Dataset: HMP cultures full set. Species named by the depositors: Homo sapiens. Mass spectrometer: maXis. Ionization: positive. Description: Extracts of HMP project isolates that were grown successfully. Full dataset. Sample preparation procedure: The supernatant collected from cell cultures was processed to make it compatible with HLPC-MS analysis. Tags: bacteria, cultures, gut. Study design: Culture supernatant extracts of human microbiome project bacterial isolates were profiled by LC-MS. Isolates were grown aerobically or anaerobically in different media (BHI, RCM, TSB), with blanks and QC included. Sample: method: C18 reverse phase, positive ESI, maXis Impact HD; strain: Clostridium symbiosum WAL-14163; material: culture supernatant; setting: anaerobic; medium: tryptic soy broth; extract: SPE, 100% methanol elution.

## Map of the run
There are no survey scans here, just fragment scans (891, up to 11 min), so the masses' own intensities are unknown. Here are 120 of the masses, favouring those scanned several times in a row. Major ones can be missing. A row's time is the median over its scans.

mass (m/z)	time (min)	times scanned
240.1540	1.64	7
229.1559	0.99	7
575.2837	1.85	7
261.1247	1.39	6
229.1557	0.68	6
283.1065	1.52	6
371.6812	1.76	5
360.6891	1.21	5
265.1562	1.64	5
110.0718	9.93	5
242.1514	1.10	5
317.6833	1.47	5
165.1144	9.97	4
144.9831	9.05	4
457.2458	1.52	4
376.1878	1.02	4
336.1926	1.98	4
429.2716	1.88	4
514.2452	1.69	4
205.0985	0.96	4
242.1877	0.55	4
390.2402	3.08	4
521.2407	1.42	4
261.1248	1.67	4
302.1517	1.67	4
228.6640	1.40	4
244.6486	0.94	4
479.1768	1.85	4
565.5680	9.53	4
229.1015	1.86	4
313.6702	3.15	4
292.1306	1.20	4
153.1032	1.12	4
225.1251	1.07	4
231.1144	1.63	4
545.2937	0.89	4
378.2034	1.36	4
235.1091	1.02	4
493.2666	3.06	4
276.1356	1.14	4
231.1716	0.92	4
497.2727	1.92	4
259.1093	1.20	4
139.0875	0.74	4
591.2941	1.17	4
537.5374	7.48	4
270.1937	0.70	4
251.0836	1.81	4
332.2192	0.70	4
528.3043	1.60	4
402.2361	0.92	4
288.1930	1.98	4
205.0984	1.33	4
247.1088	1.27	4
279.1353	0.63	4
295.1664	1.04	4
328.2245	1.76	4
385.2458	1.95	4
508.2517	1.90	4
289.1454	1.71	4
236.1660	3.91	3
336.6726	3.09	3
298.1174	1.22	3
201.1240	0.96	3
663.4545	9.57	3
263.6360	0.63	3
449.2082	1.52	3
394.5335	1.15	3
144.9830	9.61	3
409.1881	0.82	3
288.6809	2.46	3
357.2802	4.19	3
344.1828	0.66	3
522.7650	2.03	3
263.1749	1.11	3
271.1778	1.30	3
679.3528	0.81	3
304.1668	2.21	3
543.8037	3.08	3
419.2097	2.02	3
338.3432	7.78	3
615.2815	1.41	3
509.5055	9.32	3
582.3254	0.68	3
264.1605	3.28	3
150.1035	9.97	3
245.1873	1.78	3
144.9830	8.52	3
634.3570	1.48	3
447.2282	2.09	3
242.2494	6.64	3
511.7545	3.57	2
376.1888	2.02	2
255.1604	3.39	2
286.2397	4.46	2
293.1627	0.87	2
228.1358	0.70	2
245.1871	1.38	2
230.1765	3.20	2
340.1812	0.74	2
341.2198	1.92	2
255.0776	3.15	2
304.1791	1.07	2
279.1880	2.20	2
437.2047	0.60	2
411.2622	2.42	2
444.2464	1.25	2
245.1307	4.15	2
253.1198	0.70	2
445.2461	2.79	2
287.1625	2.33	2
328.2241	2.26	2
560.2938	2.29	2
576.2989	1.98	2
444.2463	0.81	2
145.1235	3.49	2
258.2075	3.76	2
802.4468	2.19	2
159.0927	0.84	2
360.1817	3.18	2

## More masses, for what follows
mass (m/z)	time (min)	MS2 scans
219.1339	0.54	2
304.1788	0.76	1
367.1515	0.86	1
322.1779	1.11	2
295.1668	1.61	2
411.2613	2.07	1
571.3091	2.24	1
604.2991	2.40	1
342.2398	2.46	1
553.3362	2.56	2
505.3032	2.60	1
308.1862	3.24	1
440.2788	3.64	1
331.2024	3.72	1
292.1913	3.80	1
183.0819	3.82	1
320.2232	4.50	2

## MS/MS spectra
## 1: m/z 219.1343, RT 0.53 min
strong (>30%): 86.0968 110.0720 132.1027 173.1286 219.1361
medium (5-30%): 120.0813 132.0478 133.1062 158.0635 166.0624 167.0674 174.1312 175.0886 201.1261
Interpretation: Tentatively Serylleucine, CC(C)CC(NC(=O)C(N)CO)C(=O)O or a related isomer (C9H18N2O4, [M+H]+). Class: Carboxylic acids and derivatives. A better scan would help confirm this.
Peak formulas, by exact mass:
- 219.1361 = C9H19N2O4+ (precursor)
- 173.1286 = C8H17N2O2+ (CH2O2 lost)
- 132.1027 = C6H14NO2+ (C3H5NO2 lost)
- 120.0813 = C8H10N+
- 86.0968 = C5H12N+
Chance of each structure for C9H18N2O4 [M+H]+:
- Serylleucine, CC(C)CC(NC(=O)C(N)CO)C(=O)O: 0.21
- Ser-Ile, CCC(C)C(NC(=O)C(N)CO)C(=O)O: 0.03
- other: 0.76

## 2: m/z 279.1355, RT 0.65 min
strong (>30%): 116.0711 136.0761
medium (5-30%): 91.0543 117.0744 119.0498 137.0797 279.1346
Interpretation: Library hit: tyrosyl-proline; C14H18N2O4; [M+H]+; C(N)(Cc1ccc(O)cc1)C(=O)N1CCCC1C(=O)O.
Peak formulas, by exact mass:
- 279.1346 = C14H19N2O4+ (precursor)
- 136.0761 = C8H10NO+ tyrosine immonium
- 119.0498 = C8H7O+
- 116.0711 = C5H10NO2+
- 91.0543 = C7H7+ benzyl/tropylium

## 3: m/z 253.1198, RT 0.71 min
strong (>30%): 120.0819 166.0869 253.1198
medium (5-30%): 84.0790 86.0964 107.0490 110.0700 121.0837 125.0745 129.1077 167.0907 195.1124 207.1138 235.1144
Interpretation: Tentatively Ser-phe, NC(CO)C(=O)NC(Cc1ccccc1)C(=O)O or a related isomer (C12H16N2O4, [M+H]+).
Peak formulas, by exact mass:
- 253.1198 = C12H17N2O4+ (precursor)
- 207.1138 = C11H15N2O2+ (CH2O2 lost)
- 166.0869 = C9H12NO2+ (C3H5NO2 lost)
- 120.0819 = C8H10N+
- 107.0490 = C7H7O+
- 86.0964 = C5H12N+

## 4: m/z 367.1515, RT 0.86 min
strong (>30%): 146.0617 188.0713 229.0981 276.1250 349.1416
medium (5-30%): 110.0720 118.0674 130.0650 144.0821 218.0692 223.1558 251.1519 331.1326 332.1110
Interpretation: Tentatively 1-beta-D-Glucopyranosyl-L-tryptophan, NC(Cc1cn(C2OC(CO)C(O)C(O)C2O)c2ccccc12)C(=O)O or a related isomer (C17H22N2O7, [M+H]+).
Peak formulas, by exact mass:
- 349.1416 = C17H21N2O6+ (H2O lost)
- 331.1326 = C17H19N2O5+ (2 H2O lost)
- 276.1250 = C15H18NO4+ (C2H5NO3 lost)
- 251.1519 = C14H21NO3+•
- 229.0981 = C13H13N2O2+
- 218.0692 = C11H10N2O3+•
- 188.0713 = C11H10NO2+
- 146.0617 = C9H8NO+
- 144.0821 = C10H10N+
- 130.0650 = C9H8N+
Chance of each structure for C17H22N2O7 [M+H]+:
- 1-beta-D-Glucopyranosyl-L-tryptophan, NC(Cc1cn(C2OC(CO)C(O)C(O)C2O)c2ccccc12)C(=O)O: 0.17
- Tryptophan 2-C-mannoside, NC(Cc1c(C2OC(CO)C(O)C(O)C2O)[nH]c2ccccc12)C(=O)O: 0.04
- other: 0.79

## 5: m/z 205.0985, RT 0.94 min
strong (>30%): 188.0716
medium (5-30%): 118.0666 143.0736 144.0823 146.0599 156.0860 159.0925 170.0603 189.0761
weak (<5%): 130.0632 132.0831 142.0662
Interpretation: [M+H]+, C11H12N2O2, NC(Cc1c[nH]c2ccccc12)C(=O)O, Tryptophan [level 2] Alternative with the same formula: O=C(O)CNCc1c[nH]c2ccccc12.
Peak formulas, by exact mass:
- 188.0716 = C11H10NO2+ (NH3 lost)
- 170.0603 = C11H8NO+ (H2O + NH3 lost)
- 159.0925 = C10H11N2+ (CH2O2 lost)
- 146.0599 = C9H8NO+ (C2H5NO lost)
- 144.0823 = C10H10N+ (CH3NO2 lost)
- 142.0662 = C10H8N+ (CH5NO2 lost)
- 118.0666 = C8H8N+ (C3H5NO2 lost)

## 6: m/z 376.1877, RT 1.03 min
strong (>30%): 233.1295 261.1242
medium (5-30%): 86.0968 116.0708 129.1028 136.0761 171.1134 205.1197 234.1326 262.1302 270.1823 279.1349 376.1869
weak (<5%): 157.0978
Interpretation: Likely Pro-Tyr-Pro, O=C(NC(Cc1ccc(O)cc1)C(=O)N1CCCC1C(=O)O)C1CCCN1 or a close isomer (C19H25N3O5, [M+H]+).
Peak formulas, by exact mass:
- 376.1869 = C19H26N3O5+ (precursor)
- 279.1349 = C14H19N2O4+ (C5H7NO lost)
- 261.1242 = C14H17N2O3+
- 233.1295 = C13H17N2O2+
- 205.1197 = C8H17N2O4+
- 171.1134 = C8H15N2O2+
- 157.0978 = C7H13N2O2+
- 136.0761 = C8H10NO+
- 129.1028 = C6H13N2O+
- 116.0708 = C5H10NO2+
- 86.0968 = C5H12N+

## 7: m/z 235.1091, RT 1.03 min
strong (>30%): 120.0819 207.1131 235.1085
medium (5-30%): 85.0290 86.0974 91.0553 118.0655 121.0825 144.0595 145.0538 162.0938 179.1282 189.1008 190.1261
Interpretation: Likely CYCLO(-PHE-SER), O=C1NC(Cc2ccccc2)C(=O)NC1CO or a close isomer (C12H14N2O3, [M+H]+).
Peak formulas, by exact mass:
- 235.1085 = C12H15N2O3+ (precursor)
- 207.1131 = C11H15N2O2+ (CO lost)
- 120.0819 = C8H10N+
- 118.0655 = C8H8N+
- 91.0553 = C7H7+
- 85.0290 = C4H5O2+

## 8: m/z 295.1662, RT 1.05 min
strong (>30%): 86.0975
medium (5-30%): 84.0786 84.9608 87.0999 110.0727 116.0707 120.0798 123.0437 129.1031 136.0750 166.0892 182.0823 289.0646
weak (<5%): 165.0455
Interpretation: Likely H-Leu-Tyr-OH, CC(C)CC(N)C(=O)NC(Cc1ccc(O)cc1)C(=O)O or a close isomer (C15H22N2O4, [M+H]+). A better scan would help confirm this.
Peak formulas, by exact mass:
- 182.0823 = C9H12NO3+
- 129.1031 = C6H13N2O+
- 116.0707 = C5H10NO2+
- 86.0975 = C5H12N+
Chance of each structure for C15H22N2O4 [M+H]+:
- H-Leu-Tyr-OH, CC(C)CC(N)C(=O)NC(Cc1ccc(O)cc1)C(=O)O: 0.23
- Ile-Tyr, CCC(C)C(N)C(=O)NC(Cc1ccc(O)cc1)C(=O)O: 0.11
- other: 0.66

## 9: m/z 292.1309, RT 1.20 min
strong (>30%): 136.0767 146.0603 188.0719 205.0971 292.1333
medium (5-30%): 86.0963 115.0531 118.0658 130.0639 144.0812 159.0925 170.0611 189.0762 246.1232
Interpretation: Likely NC(CO)C(=O)NC(Cc1c[nH]c2ccccc12)C(=O)O or a close isomer (C14H17N3O4, [M+H]+). Class: Carboxylic acids and derivatives.
Peak formulas, by exact mass:
- 292.1333 = C14H18N3O4+ (precursor)
- 205.0971 = C11H13N2O2+ (C3H5NO2 lost)
- 188.0719 = C11H10NO2+
- 170.0611 = C11H8NO+
- 159.0925 = C10H11N2+
- 146.0603 = C9H8NO+
- 144.0812 = C10H10N+
- 136.0767 = C8H10NO+
- 118.0658 = C8H8N+
- 86.0963 = C5H12N+

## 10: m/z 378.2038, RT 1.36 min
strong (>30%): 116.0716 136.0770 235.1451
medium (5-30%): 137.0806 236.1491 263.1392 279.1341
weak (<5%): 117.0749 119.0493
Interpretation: Likely Tyr-Val-Pro, CC(C)C(NC(=O)C(N)Cc1ccc(O)cc1)C(=O)N1CCCC1C(=O)O or a close isomer (C19H27N3O5, [M+H]+).
Peak formulas, by exact mass:
- 279.1341 = C14H19N2O4+ (C5H9NO lost)
- 263.1392 = C14H19N2O3+
- 235.1451 = C13H19N2O2+
- 136.0770 = C8H10NO+
- 119.0493 = C8H7O+
- 116.0716 = C5H10NO2+

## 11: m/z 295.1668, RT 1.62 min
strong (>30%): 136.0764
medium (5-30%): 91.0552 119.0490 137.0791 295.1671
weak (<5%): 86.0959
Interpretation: Level 2: H-Tyr-Leu-OH | C15H22N2O4 | [M+H]+ | OC(=O)C(CC(C)C)NC(=O)C(N)Cc1ccc(O)cc1 The isomer H-Tyr-Ile-OH (CCC(C)C(NC(=O)C(N)Cc1ccc(O)cc1)C(=O)O) fits about as well.
Peak formulas, by exact mass:
- 295.1671 = C15H23N2O4+ (precursor)
- 136.0764 = C8H10NO+
- 119.0490 = C8H7O+
- 91.0552 = C7H7+

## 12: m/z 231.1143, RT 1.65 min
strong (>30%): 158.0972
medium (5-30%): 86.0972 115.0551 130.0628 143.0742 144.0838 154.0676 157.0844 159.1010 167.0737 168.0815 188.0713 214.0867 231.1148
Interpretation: Level 3: C13H14N2O2 | [M+H]+ | Tetrahydroharman-3-carboxylic acid or isomer | CC1NC(C(=O)O)Cc2c1[nH]c1ccccc21.
Peak formulas, by exact mass:
- 231.1148 = C13H15N2O2+ (precursor)
- 214.0867 = C13H12NO2+ (NH3 lost)
- 188.0713 = C11H10NO2+ (C2H5N lost)
- 168.0815 = C12H10N+ (CH5NO2 lost)
- 158.0972 = C11H12N+ (C2H3NO2 lost)
- 143.0742 = C10H9N+•
- 115.0551 = C9H7+

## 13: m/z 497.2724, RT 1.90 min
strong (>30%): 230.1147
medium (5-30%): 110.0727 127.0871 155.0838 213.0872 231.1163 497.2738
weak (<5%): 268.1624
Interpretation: Tentatively CCC(C)C(NC(=O)C1CCCN1C(=O)CN)C(=O)N1CCCC1C(=O)NC(CC(N)=O)C(=O)O or a related isomer (C22H36N6O7, [M+H]+).
Peak formulas, by exact mass:
- 497.2738 = C22H37N6O7+ (precursor)
- 268.1624 = C8H22N5O5+
- 230.1147 = C9H16N3O4+
- 213.0872 = C9H13N2O4+
- 127.0871 = C6H11N2O+
- 110.0727 = C5H8N3+

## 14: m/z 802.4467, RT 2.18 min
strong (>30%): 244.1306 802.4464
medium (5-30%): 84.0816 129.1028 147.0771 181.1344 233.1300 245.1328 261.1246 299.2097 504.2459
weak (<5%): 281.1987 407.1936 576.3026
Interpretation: Tentatively CC(NC(=O)C(N)CCCCN)C(=O)NC(C(=O)N1CCCC1C(=O)NC(Cc1ccc(O)cc1)C(=O)N1CCCC1C(=O)NC(CCC(N)=O)C(=O)O)C(C)C or a related isomer (C38H59N9O10, [M+H]+).
Peak formulas, by exact mass:
- 802.4464 = C38H60N9O10+ (precursor)
- 299.2097 = C14H27N4O3+
- 261.1246 = C14H17N2O3+
- 233.1300 = C13H17N2O2+
- 181.1344 = C10H17N2O+
- 147.0771 = C5H11N2O3+
- 129.1028 = C6H13N2O+
- 84.0816 = C5H10N+

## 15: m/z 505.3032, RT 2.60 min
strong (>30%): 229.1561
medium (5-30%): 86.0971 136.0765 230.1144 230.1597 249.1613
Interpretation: Tentatively CCC(C)C(NC(=O)C1CCCN1C(=O)C(NC(=O)C(N)Cc1ccc(O)cc1)C(C)CC)C(=O)O or a related isomer (C26H40N4O6, [M+H]+).
Peak formulas, by exact mass:
- 249.1613 = C14H21N2O2+
- 230.1144 = C9H16N3O4+
- 229.1561 = C11H21N2O3+
- 136.0765 = C8H10NO+
- 86.0971 = C5H12N+
Chance of each structure for C26H40N4O6 [M+H]+:
- CCC(C)C(NC(=O)C1CCCN1C(=O)C(NC(=O)C(N)Cc1ccc(O)cc1)C(C)CC)C(=O)O: 0.38
- CCC(C)C(NC(=O)C1CCCN1C(=O)C(CC(C)C)NC(=O)C(N)Cc1ccc(O)cc1)C(=O)O (in silico): 0.03
- CCC(C)C(NC(=O)C(N)Cc1ccc(O)cc1)C(=O)N1CCCC1C(=O)NC(CC(C)C)C(=O)O (in silico): 0.03
- other: 0.56

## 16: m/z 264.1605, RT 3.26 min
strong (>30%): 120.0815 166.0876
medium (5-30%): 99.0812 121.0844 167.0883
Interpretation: Neutral formula C15H21NO3 ([M+H]+); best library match Phe-C6:0, SMILES CCCCCC(=O)NC(Cc1ccccc1)C(=O)O.
Peak formulas, by exact mass:
- 166.0876 = C9H12NO2+ (C6H10O lost)
- 120.0815 = C8H10N+ phenylalanine immonium
- 99.0812 = C6H11O+

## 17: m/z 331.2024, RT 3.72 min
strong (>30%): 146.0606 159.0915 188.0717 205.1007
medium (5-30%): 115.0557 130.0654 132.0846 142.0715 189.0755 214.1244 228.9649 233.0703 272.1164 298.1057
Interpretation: Likely Trp-C8:0, CCCCCCCC(=O)NC(Cc1c[nH]c2ccccc12)C(=O)O or a close isomer (C19H26N2O3, [M+H]+).

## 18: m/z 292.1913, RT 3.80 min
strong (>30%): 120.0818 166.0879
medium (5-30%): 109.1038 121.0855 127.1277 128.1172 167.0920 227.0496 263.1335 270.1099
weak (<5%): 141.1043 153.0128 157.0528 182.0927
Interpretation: Tentatively Phe-C8:0, CCCCCCCC(=O)NC(Cc1ccccc1)C(=O)O or a related isomer (C17H25NO3, [M+H]+). A better scan would help confirm this.
Peak formulas, by exact mass:
- 166.0879 = C9H12NO2+
- 120.0818 = C8H10N+
Chance of each structure for C17H25NO3 [M+H]+:
- Phe-C8:0, CCCCCCCC(=O)NC(Cc1ccccc1)C(=O)O: 0.37
- CC(C)CCCCC(=O)NC(Cc1ccccc1)C(=O)O (in silico): 0.03
- other: 0.60

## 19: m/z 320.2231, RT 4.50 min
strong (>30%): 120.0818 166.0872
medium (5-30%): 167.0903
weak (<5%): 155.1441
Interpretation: [M+H]+, C19H29NO3, CCCCCCCCCC(=O)NC(Cc1ccccc1)C(=O)O, Phe-C10:0 [level 2].
Peak formulas, by exact mass:
- 166.0872 = C9H12NO2+
- 155.1441 = C10H19O+
- 120.0818 = C8H10N+ phenylalanine immonium

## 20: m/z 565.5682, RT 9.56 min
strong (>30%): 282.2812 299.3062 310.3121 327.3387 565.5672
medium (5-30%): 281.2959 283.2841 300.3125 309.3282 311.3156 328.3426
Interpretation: Likely N-[2-(hexadecanoylamino)ethyl]octadecanamide, CCCCCCCCCCCCCCCCCC(=O)NCCNC(=O)CCCCCCCCCCCCCCC or a close isomer (C36H72N2O2, [M+H]+).
Peak formulas, by exact mass:
- 565.5672 = C36H73N2O2+ (precursor)
- 327.3387 = C20H43N2O+
- 310.3121 = C20H40NO+
- 309.3282 = C20H41N2+
- 299.3062 = C18H39N2O+
- 282.2812 = C18H36NO+
- 281.2959 = C18H37N2+

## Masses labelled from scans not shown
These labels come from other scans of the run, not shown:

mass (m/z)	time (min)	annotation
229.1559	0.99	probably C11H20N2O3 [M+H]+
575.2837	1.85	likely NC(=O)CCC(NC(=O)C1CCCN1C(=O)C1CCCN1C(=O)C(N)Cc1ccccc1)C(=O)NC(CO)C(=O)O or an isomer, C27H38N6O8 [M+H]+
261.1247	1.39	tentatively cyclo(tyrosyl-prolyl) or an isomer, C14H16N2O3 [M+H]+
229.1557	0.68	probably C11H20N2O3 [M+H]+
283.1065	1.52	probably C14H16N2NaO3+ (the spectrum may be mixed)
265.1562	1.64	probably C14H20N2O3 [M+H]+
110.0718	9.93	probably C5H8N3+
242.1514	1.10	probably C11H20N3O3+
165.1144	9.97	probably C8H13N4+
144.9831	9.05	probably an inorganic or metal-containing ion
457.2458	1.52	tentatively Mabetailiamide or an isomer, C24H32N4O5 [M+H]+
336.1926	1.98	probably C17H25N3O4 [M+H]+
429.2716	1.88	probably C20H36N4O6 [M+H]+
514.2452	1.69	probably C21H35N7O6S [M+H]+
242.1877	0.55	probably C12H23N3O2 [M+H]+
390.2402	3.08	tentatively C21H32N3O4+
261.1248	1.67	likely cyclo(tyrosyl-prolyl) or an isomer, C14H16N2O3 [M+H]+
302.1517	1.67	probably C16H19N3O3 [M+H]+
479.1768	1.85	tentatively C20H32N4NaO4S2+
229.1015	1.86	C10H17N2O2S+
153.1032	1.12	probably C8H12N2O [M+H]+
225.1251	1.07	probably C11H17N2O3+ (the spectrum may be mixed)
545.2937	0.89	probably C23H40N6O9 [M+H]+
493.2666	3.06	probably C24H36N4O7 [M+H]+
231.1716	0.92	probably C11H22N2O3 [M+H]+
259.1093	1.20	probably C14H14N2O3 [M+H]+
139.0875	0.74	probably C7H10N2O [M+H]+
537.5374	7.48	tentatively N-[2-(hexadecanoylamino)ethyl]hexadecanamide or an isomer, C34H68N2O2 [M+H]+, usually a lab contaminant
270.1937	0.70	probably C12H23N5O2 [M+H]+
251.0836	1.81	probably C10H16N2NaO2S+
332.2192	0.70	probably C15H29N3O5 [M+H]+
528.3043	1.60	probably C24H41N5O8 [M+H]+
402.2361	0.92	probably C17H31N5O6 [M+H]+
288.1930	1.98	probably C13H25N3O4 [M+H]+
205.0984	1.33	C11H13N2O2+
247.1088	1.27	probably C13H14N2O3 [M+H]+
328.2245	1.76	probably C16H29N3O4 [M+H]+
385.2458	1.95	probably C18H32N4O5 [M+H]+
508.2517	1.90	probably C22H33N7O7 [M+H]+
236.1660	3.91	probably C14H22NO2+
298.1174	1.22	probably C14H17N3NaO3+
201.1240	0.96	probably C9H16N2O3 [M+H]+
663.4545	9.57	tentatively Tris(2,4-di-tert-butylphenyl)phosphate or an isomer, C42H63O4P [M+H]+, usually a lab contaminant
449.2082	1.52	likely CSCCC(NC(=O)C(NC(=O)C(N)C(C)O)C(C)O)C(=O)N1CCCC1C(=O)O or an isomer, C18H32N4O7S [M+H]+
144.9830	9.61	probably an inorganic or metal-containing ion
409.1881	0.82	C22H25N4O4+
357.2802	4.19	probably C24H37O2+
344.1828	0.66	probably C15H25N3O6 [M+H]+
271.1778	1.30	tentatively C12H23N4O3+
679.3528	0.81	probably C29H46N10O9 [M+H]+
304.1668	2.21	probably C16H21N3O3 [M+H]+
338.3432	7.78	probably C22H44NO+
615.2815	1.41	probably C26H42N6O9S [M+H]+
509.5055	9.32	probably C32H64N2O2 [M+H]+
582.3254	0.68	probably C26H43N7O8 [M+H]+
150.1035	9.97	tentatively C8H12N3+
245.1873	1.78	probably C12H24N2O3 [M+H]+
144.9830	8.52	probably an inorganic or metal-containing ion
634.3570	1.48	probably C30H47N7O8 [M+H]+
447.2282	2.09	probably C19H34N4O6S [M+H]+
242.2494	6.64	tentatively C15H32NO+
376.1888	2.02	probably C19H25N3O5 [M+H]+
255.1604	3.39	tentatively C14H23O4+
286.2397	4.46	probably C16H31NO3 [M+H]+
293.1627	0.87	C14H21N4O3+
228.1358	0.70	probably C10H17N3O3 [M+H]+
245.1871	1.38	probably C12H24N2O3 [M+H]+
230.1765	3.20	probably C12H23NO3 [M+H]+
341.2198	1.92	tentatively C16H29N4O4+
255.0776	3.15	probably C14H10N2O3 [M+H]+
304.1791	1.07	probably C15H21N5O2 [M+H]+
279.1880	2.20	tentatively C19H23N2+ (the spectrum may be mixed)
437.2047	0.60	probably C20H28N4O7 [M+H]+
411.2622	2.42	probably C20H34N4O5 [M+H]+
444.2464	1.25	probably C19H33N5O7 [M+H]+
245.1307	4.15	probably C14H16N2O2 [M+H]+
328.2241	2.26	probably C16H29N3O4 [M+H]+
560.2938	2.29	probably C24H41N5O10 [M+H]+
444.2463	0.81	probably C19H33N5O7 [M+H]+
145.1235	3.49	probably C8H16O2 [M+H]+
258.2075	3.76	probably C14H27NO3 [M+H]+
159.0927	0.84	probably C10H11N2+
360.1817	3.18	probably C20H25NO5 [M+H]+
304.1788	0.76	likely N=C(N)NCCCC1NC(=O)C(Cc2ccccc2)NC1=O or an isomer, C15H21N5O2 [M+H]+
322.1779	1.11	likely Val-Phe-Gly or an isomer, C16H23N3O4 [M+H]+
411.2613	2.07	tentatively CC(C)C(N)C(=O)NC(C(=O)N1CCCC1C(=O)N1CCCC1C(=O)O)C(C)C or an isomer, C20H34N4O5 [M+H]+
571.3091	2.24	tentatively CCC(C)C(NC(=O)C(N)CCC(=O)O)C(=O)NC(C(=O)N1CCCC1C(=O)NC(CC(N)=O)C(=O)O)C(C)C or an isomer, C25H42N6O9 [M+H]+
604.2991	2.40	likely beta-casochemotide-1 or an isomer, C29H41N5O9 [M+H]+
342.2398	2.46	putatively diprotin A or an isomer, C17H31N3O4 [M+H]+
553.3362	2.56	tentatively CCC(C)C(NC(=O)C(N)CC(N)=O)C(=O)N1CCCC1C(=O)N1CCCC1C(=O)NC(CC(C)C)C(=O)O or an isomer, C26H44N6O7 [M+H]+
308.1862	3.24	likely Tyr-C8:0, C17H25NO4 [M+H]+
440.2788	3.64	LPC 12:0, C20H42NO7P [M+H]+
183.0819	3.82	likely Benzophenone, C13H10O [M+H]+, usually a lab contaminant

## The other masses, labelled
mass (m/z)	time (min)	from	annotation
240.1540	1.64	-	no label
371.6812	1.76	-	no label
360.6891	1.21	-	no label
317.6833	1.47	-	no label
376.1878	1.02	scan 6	likely Pro-Tyr-Pro or an isomer, C19H25N3O5 [M+H]+
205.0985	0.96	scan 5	putatively Tryptophan or an isomer, C11H12N2O2 [M+H]+
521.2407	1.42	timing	probably [2M+H]+ of the molecule that gives 261.1247 (tentatively cyclo(tyrosyl-prolyl) or an isomer)
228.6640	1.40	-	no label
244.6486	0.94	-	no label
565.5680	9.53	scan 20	likely N-[2-(hexadecanoylamino)ethyl]octadecanamide or an isomer, C36H72N2O2 [M+H]+, usually a lab contaminant
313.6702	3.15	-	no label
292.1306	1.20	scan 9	likely NC(CO)C(=O)NC(Cc1c[nH]c2ccccc12)C(=O)O or an isomer, C14H17N3O4 [M+H]+
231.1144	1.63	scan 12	tentatively Tetrahydroharman-3-carboxylic acid or an isomer, C13H14N2O2 [M+H]+
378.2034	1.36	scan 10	likely Tyr-Val-Pro or an isomer, C19H27N3O5 [M+H]+
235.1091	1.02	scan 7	likely CYCLO(-PHE-SER) or an isomer, C12H14N2O3 [M+H]+
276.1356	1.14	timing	probably [M+NH4]+ of the molecule that gives 259.1093 (C14H14N2O3)
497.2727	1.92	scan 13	tentatively CCC(C)C(NC(=O)C1CCCN1C(=O)CN)C(=O)N1CCCC1C(=O)NC(CC(N)=O)C(=O)O or an isomer, C22H36N6O7 [M+H]+
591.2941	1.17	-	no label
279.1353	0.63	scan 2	putatively tyrosyl-proline, C14H18N2O4 [M+H]+
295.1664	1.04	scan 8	likely H-Leu-Tyr-OH or an isomer, C15H22N2O4 [M+H]+
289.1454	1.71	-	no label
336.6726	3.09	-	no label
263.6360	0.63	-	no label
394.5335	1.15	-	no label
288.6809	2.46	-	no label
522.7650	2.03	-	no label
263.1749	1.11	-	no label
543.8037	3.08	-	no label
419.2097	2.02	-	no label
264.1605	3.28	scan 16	putatively Phe-C6:0, C15H21NO3 [M+H]+
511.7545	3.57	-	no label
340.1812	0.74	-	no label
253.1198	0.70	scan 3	tentatively Ser-phe or an isomer, C12H16N2O4 [M+H]+
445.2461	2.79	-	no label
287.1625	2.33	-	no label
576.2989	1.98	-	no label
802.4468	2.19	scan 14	tentatively CC(NC(=O)C(N)CCCCN)C(=O)NC(C(=O)N1CCCC1C(=O)NC(Cc1ccc(O)cc1)C(=O)N1CCCC1C(=O)NC(CCC(N)=O)C(=O)O)C(C)C or an isomer, C38H59N9O10 [M+H]+
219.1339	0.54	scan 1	tentatively Serylleucine or an isomer, C9H18N2O4 [M+H]+
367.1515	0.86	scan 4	tentatively 1-beta-D-Glucopyranosyl-L-tryptophan or an isomer, C17H22N2O7 [M+H]+
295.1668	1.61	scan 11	putatively H-Tyr-Leu-OH or an isomer, C15H22N2O4 [M+H]+
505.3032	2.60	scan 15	tentatively CCC(C)C(NC(=O)C1CCCN1C(=O)C(NC(=O)C(N)Cc1ccc(O)cc1)C(C)CC)C(=O)O or an isomer, C26H40N4O6 [M+H]+
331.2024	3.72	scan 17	likely Trp-C8:0 or an isomer, C19H26N2O3 [M+H]+
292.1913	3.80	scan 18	tentatively Phe-C8:0 or an isomer, C17H25NO3 [M+H]+
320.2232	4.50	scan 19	putatively Phe-C10:0, C19H29NO3 [M+H]+

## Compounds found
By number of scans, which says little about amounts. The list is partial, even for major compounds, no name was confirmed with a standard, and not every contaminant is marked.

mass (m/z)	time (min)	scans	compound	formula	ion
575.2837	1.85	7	likely NC(=O)CCC(NC(=O)C1CCCN1C(=O)C1CCCN1C(=O)C(N)Cc1ccccc1)C(=O)NC(CO)C(=O)O or an isomer	C27H38N6O8	[M+H]+
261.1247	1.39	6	tentatively cyclo(tyrosyl-prolyl) or an isomer	C14H16N2O3	[M+H]+
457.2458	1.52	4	tentatively Mabetailiamide or an isomer	C24H32N4O5	[M+H]+
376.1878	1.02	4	likely Pro-Tyr-Pro or an isomer	C19H25N3O5	[M+H]+
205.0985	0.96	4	putatively Tryptophan or an isomer	C11H12N2O2	[M+H]+
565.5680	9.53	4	likely N-[2-(hexadecanoylamino)ethyl]octadecanamide or an isomer, usually a lab contaminant	C36H72N2O2	[M+H]+
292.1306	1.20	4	likely NC(CO)C(=O)NC(Cc1c[nH]c2ccccc12)C(=O)O or an isomer	C14H17N3O4	[M+H]+
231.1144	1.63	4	tentatively Tetrahydroharman-3-carboxylic acid or an isomer	C13H14N2O2	[M+H]+
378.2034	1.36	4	likely Tyr-Val-Pro or an isomer	C19H27N3O5	[M+H]+
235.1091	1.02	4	likely CYCLO(-PHE-SER) or an isomer	C12H14N2O3	[M+H]+
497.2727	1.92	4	tentatively CCC(C)C(NC(=O)C1CCCN1C(=O)CN)C(=O)N1CCCC1C(=O)NC(CC(N)=O)C(=O)O or an isomer	C22H36N6O7	[M+H]+
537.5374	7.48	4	tentatively N-[2-(hexadecanoylamino)ethyl]hexadecanamide or an isomer, usually a lab contaminant	C34H68N2O2	[M+H]+
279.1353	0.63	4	putatively tyrosyl-proline	C14H18N2O4	[M+H]+
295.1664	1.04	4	likely H-Leu-Tyr-OH or an isomer	C15H22N2O4	[M+H]+
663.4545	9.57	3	tentatively Tris(2,4-di-tert-butylphenyl)phosphate or an isomer, usually a lab contaminant	C42H63O4P	[M+H]+
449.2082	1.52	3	likely CSCCC(NC(=O)C(NC(=O)C(N)C(C)O)C(C)O)C(=O)N1CCCC1C(=O)O or an isomer	C18H32N4O7S	[M+H]+
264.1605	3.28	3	putatively Phe-C6:0	C15H21NO3	[M+H]+
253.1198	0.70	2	tentatively Ser-phe or an isomer	C12H16N2O4	[M+H]+
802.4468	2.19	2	tentatively CC(NC(=O)C(N)CCCCN)C(=O)NC(C(=O)N1CCCC1C(=O)NC(Cc1ccc(O)cc1)C(=O)N1CCCC1C(=O)NC(CCC(N)=O)C(=O)O)C(C)C or an isomer	C38H59N9O10	[M+H]+
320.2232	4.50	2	putatively Phe-C10:0	C19H29NO3	[M+H]+
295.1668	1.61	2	putatively H-Tyr-Leu-OH or an isomer	C15H22N2O4	[M+H]+
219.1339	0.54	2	tentatively Serylleucine or an isomer	C9H18N2O4	[M+H]+
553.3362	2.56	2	tentatively CCC(C)C(NC(=O)C(N)CC(N)=O)C(=O)N1CCCC1C(=O)N1CCCC1C(=O)NC(CC(C)C)C(=O)O or an isomer	C26H44N6O7	[M+H]+
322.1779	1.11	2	likely Val-Phe-Gly or an isomer	C16H23N3O4	[M+H]+
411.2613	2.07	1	tentatively CC(C)C(N)C(=O)NC(C(=O)N1CCCC1C(=O)N1CCCC1C(=O)O)C(C)C or an isomer	C20H34N4O5	[M+H]+
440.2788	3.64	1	LPC 12:0	C20H42NO7P	[M+H]+
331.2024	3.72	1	likely Trp-C8:0 or an isomer	C19H26N2O3	[M+H]+
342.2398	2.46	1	putatively diprotin A or an isomer	C17H31N3O4	[M+H]+
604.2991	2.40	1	likely beta-casochemotide-1 or an isomer	C29H41N5O9	[M+H]+
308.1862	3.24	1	likely Tyr-C8:0	C17H25NO4	[M+H]+
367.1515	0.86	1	tentatively 1-beta-D-Glucopyranosyl-L-tryptophan or an isomer	C17H22N2O7	[M+H]+
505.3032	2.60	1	tentatively CCC(C)C(NC(=O)C1CCCN1C(=O)C(NC(=O)C(N)Cc1ccc(O)cc1)C(C)CC)C(=O)O or an isomer	C26H40N4O6	[M+H]+
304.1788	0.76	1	likely N=C(N)NCCCC1NC(=O)C(Cc2ccccc2)NC1=O or an isomer	C15H21N5O2	[M+H]+
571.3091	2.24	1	tentatively CCC(C)C(NC(=O)C(N)CCC(=O)O)C(=O)NC(C(=O)N1CCCC1C(=O)NC(CC(N)=O)C(=O)O)C(C)C or an isomer	C25H42N6O9	[M+H]+
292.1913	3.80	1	tentatively Phe-C8:0 or an isomer	C17H25NO3	[M+H]+
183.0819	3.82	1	likely Benzophenone, usually a lab contaminant	C13H10O	[M+H]+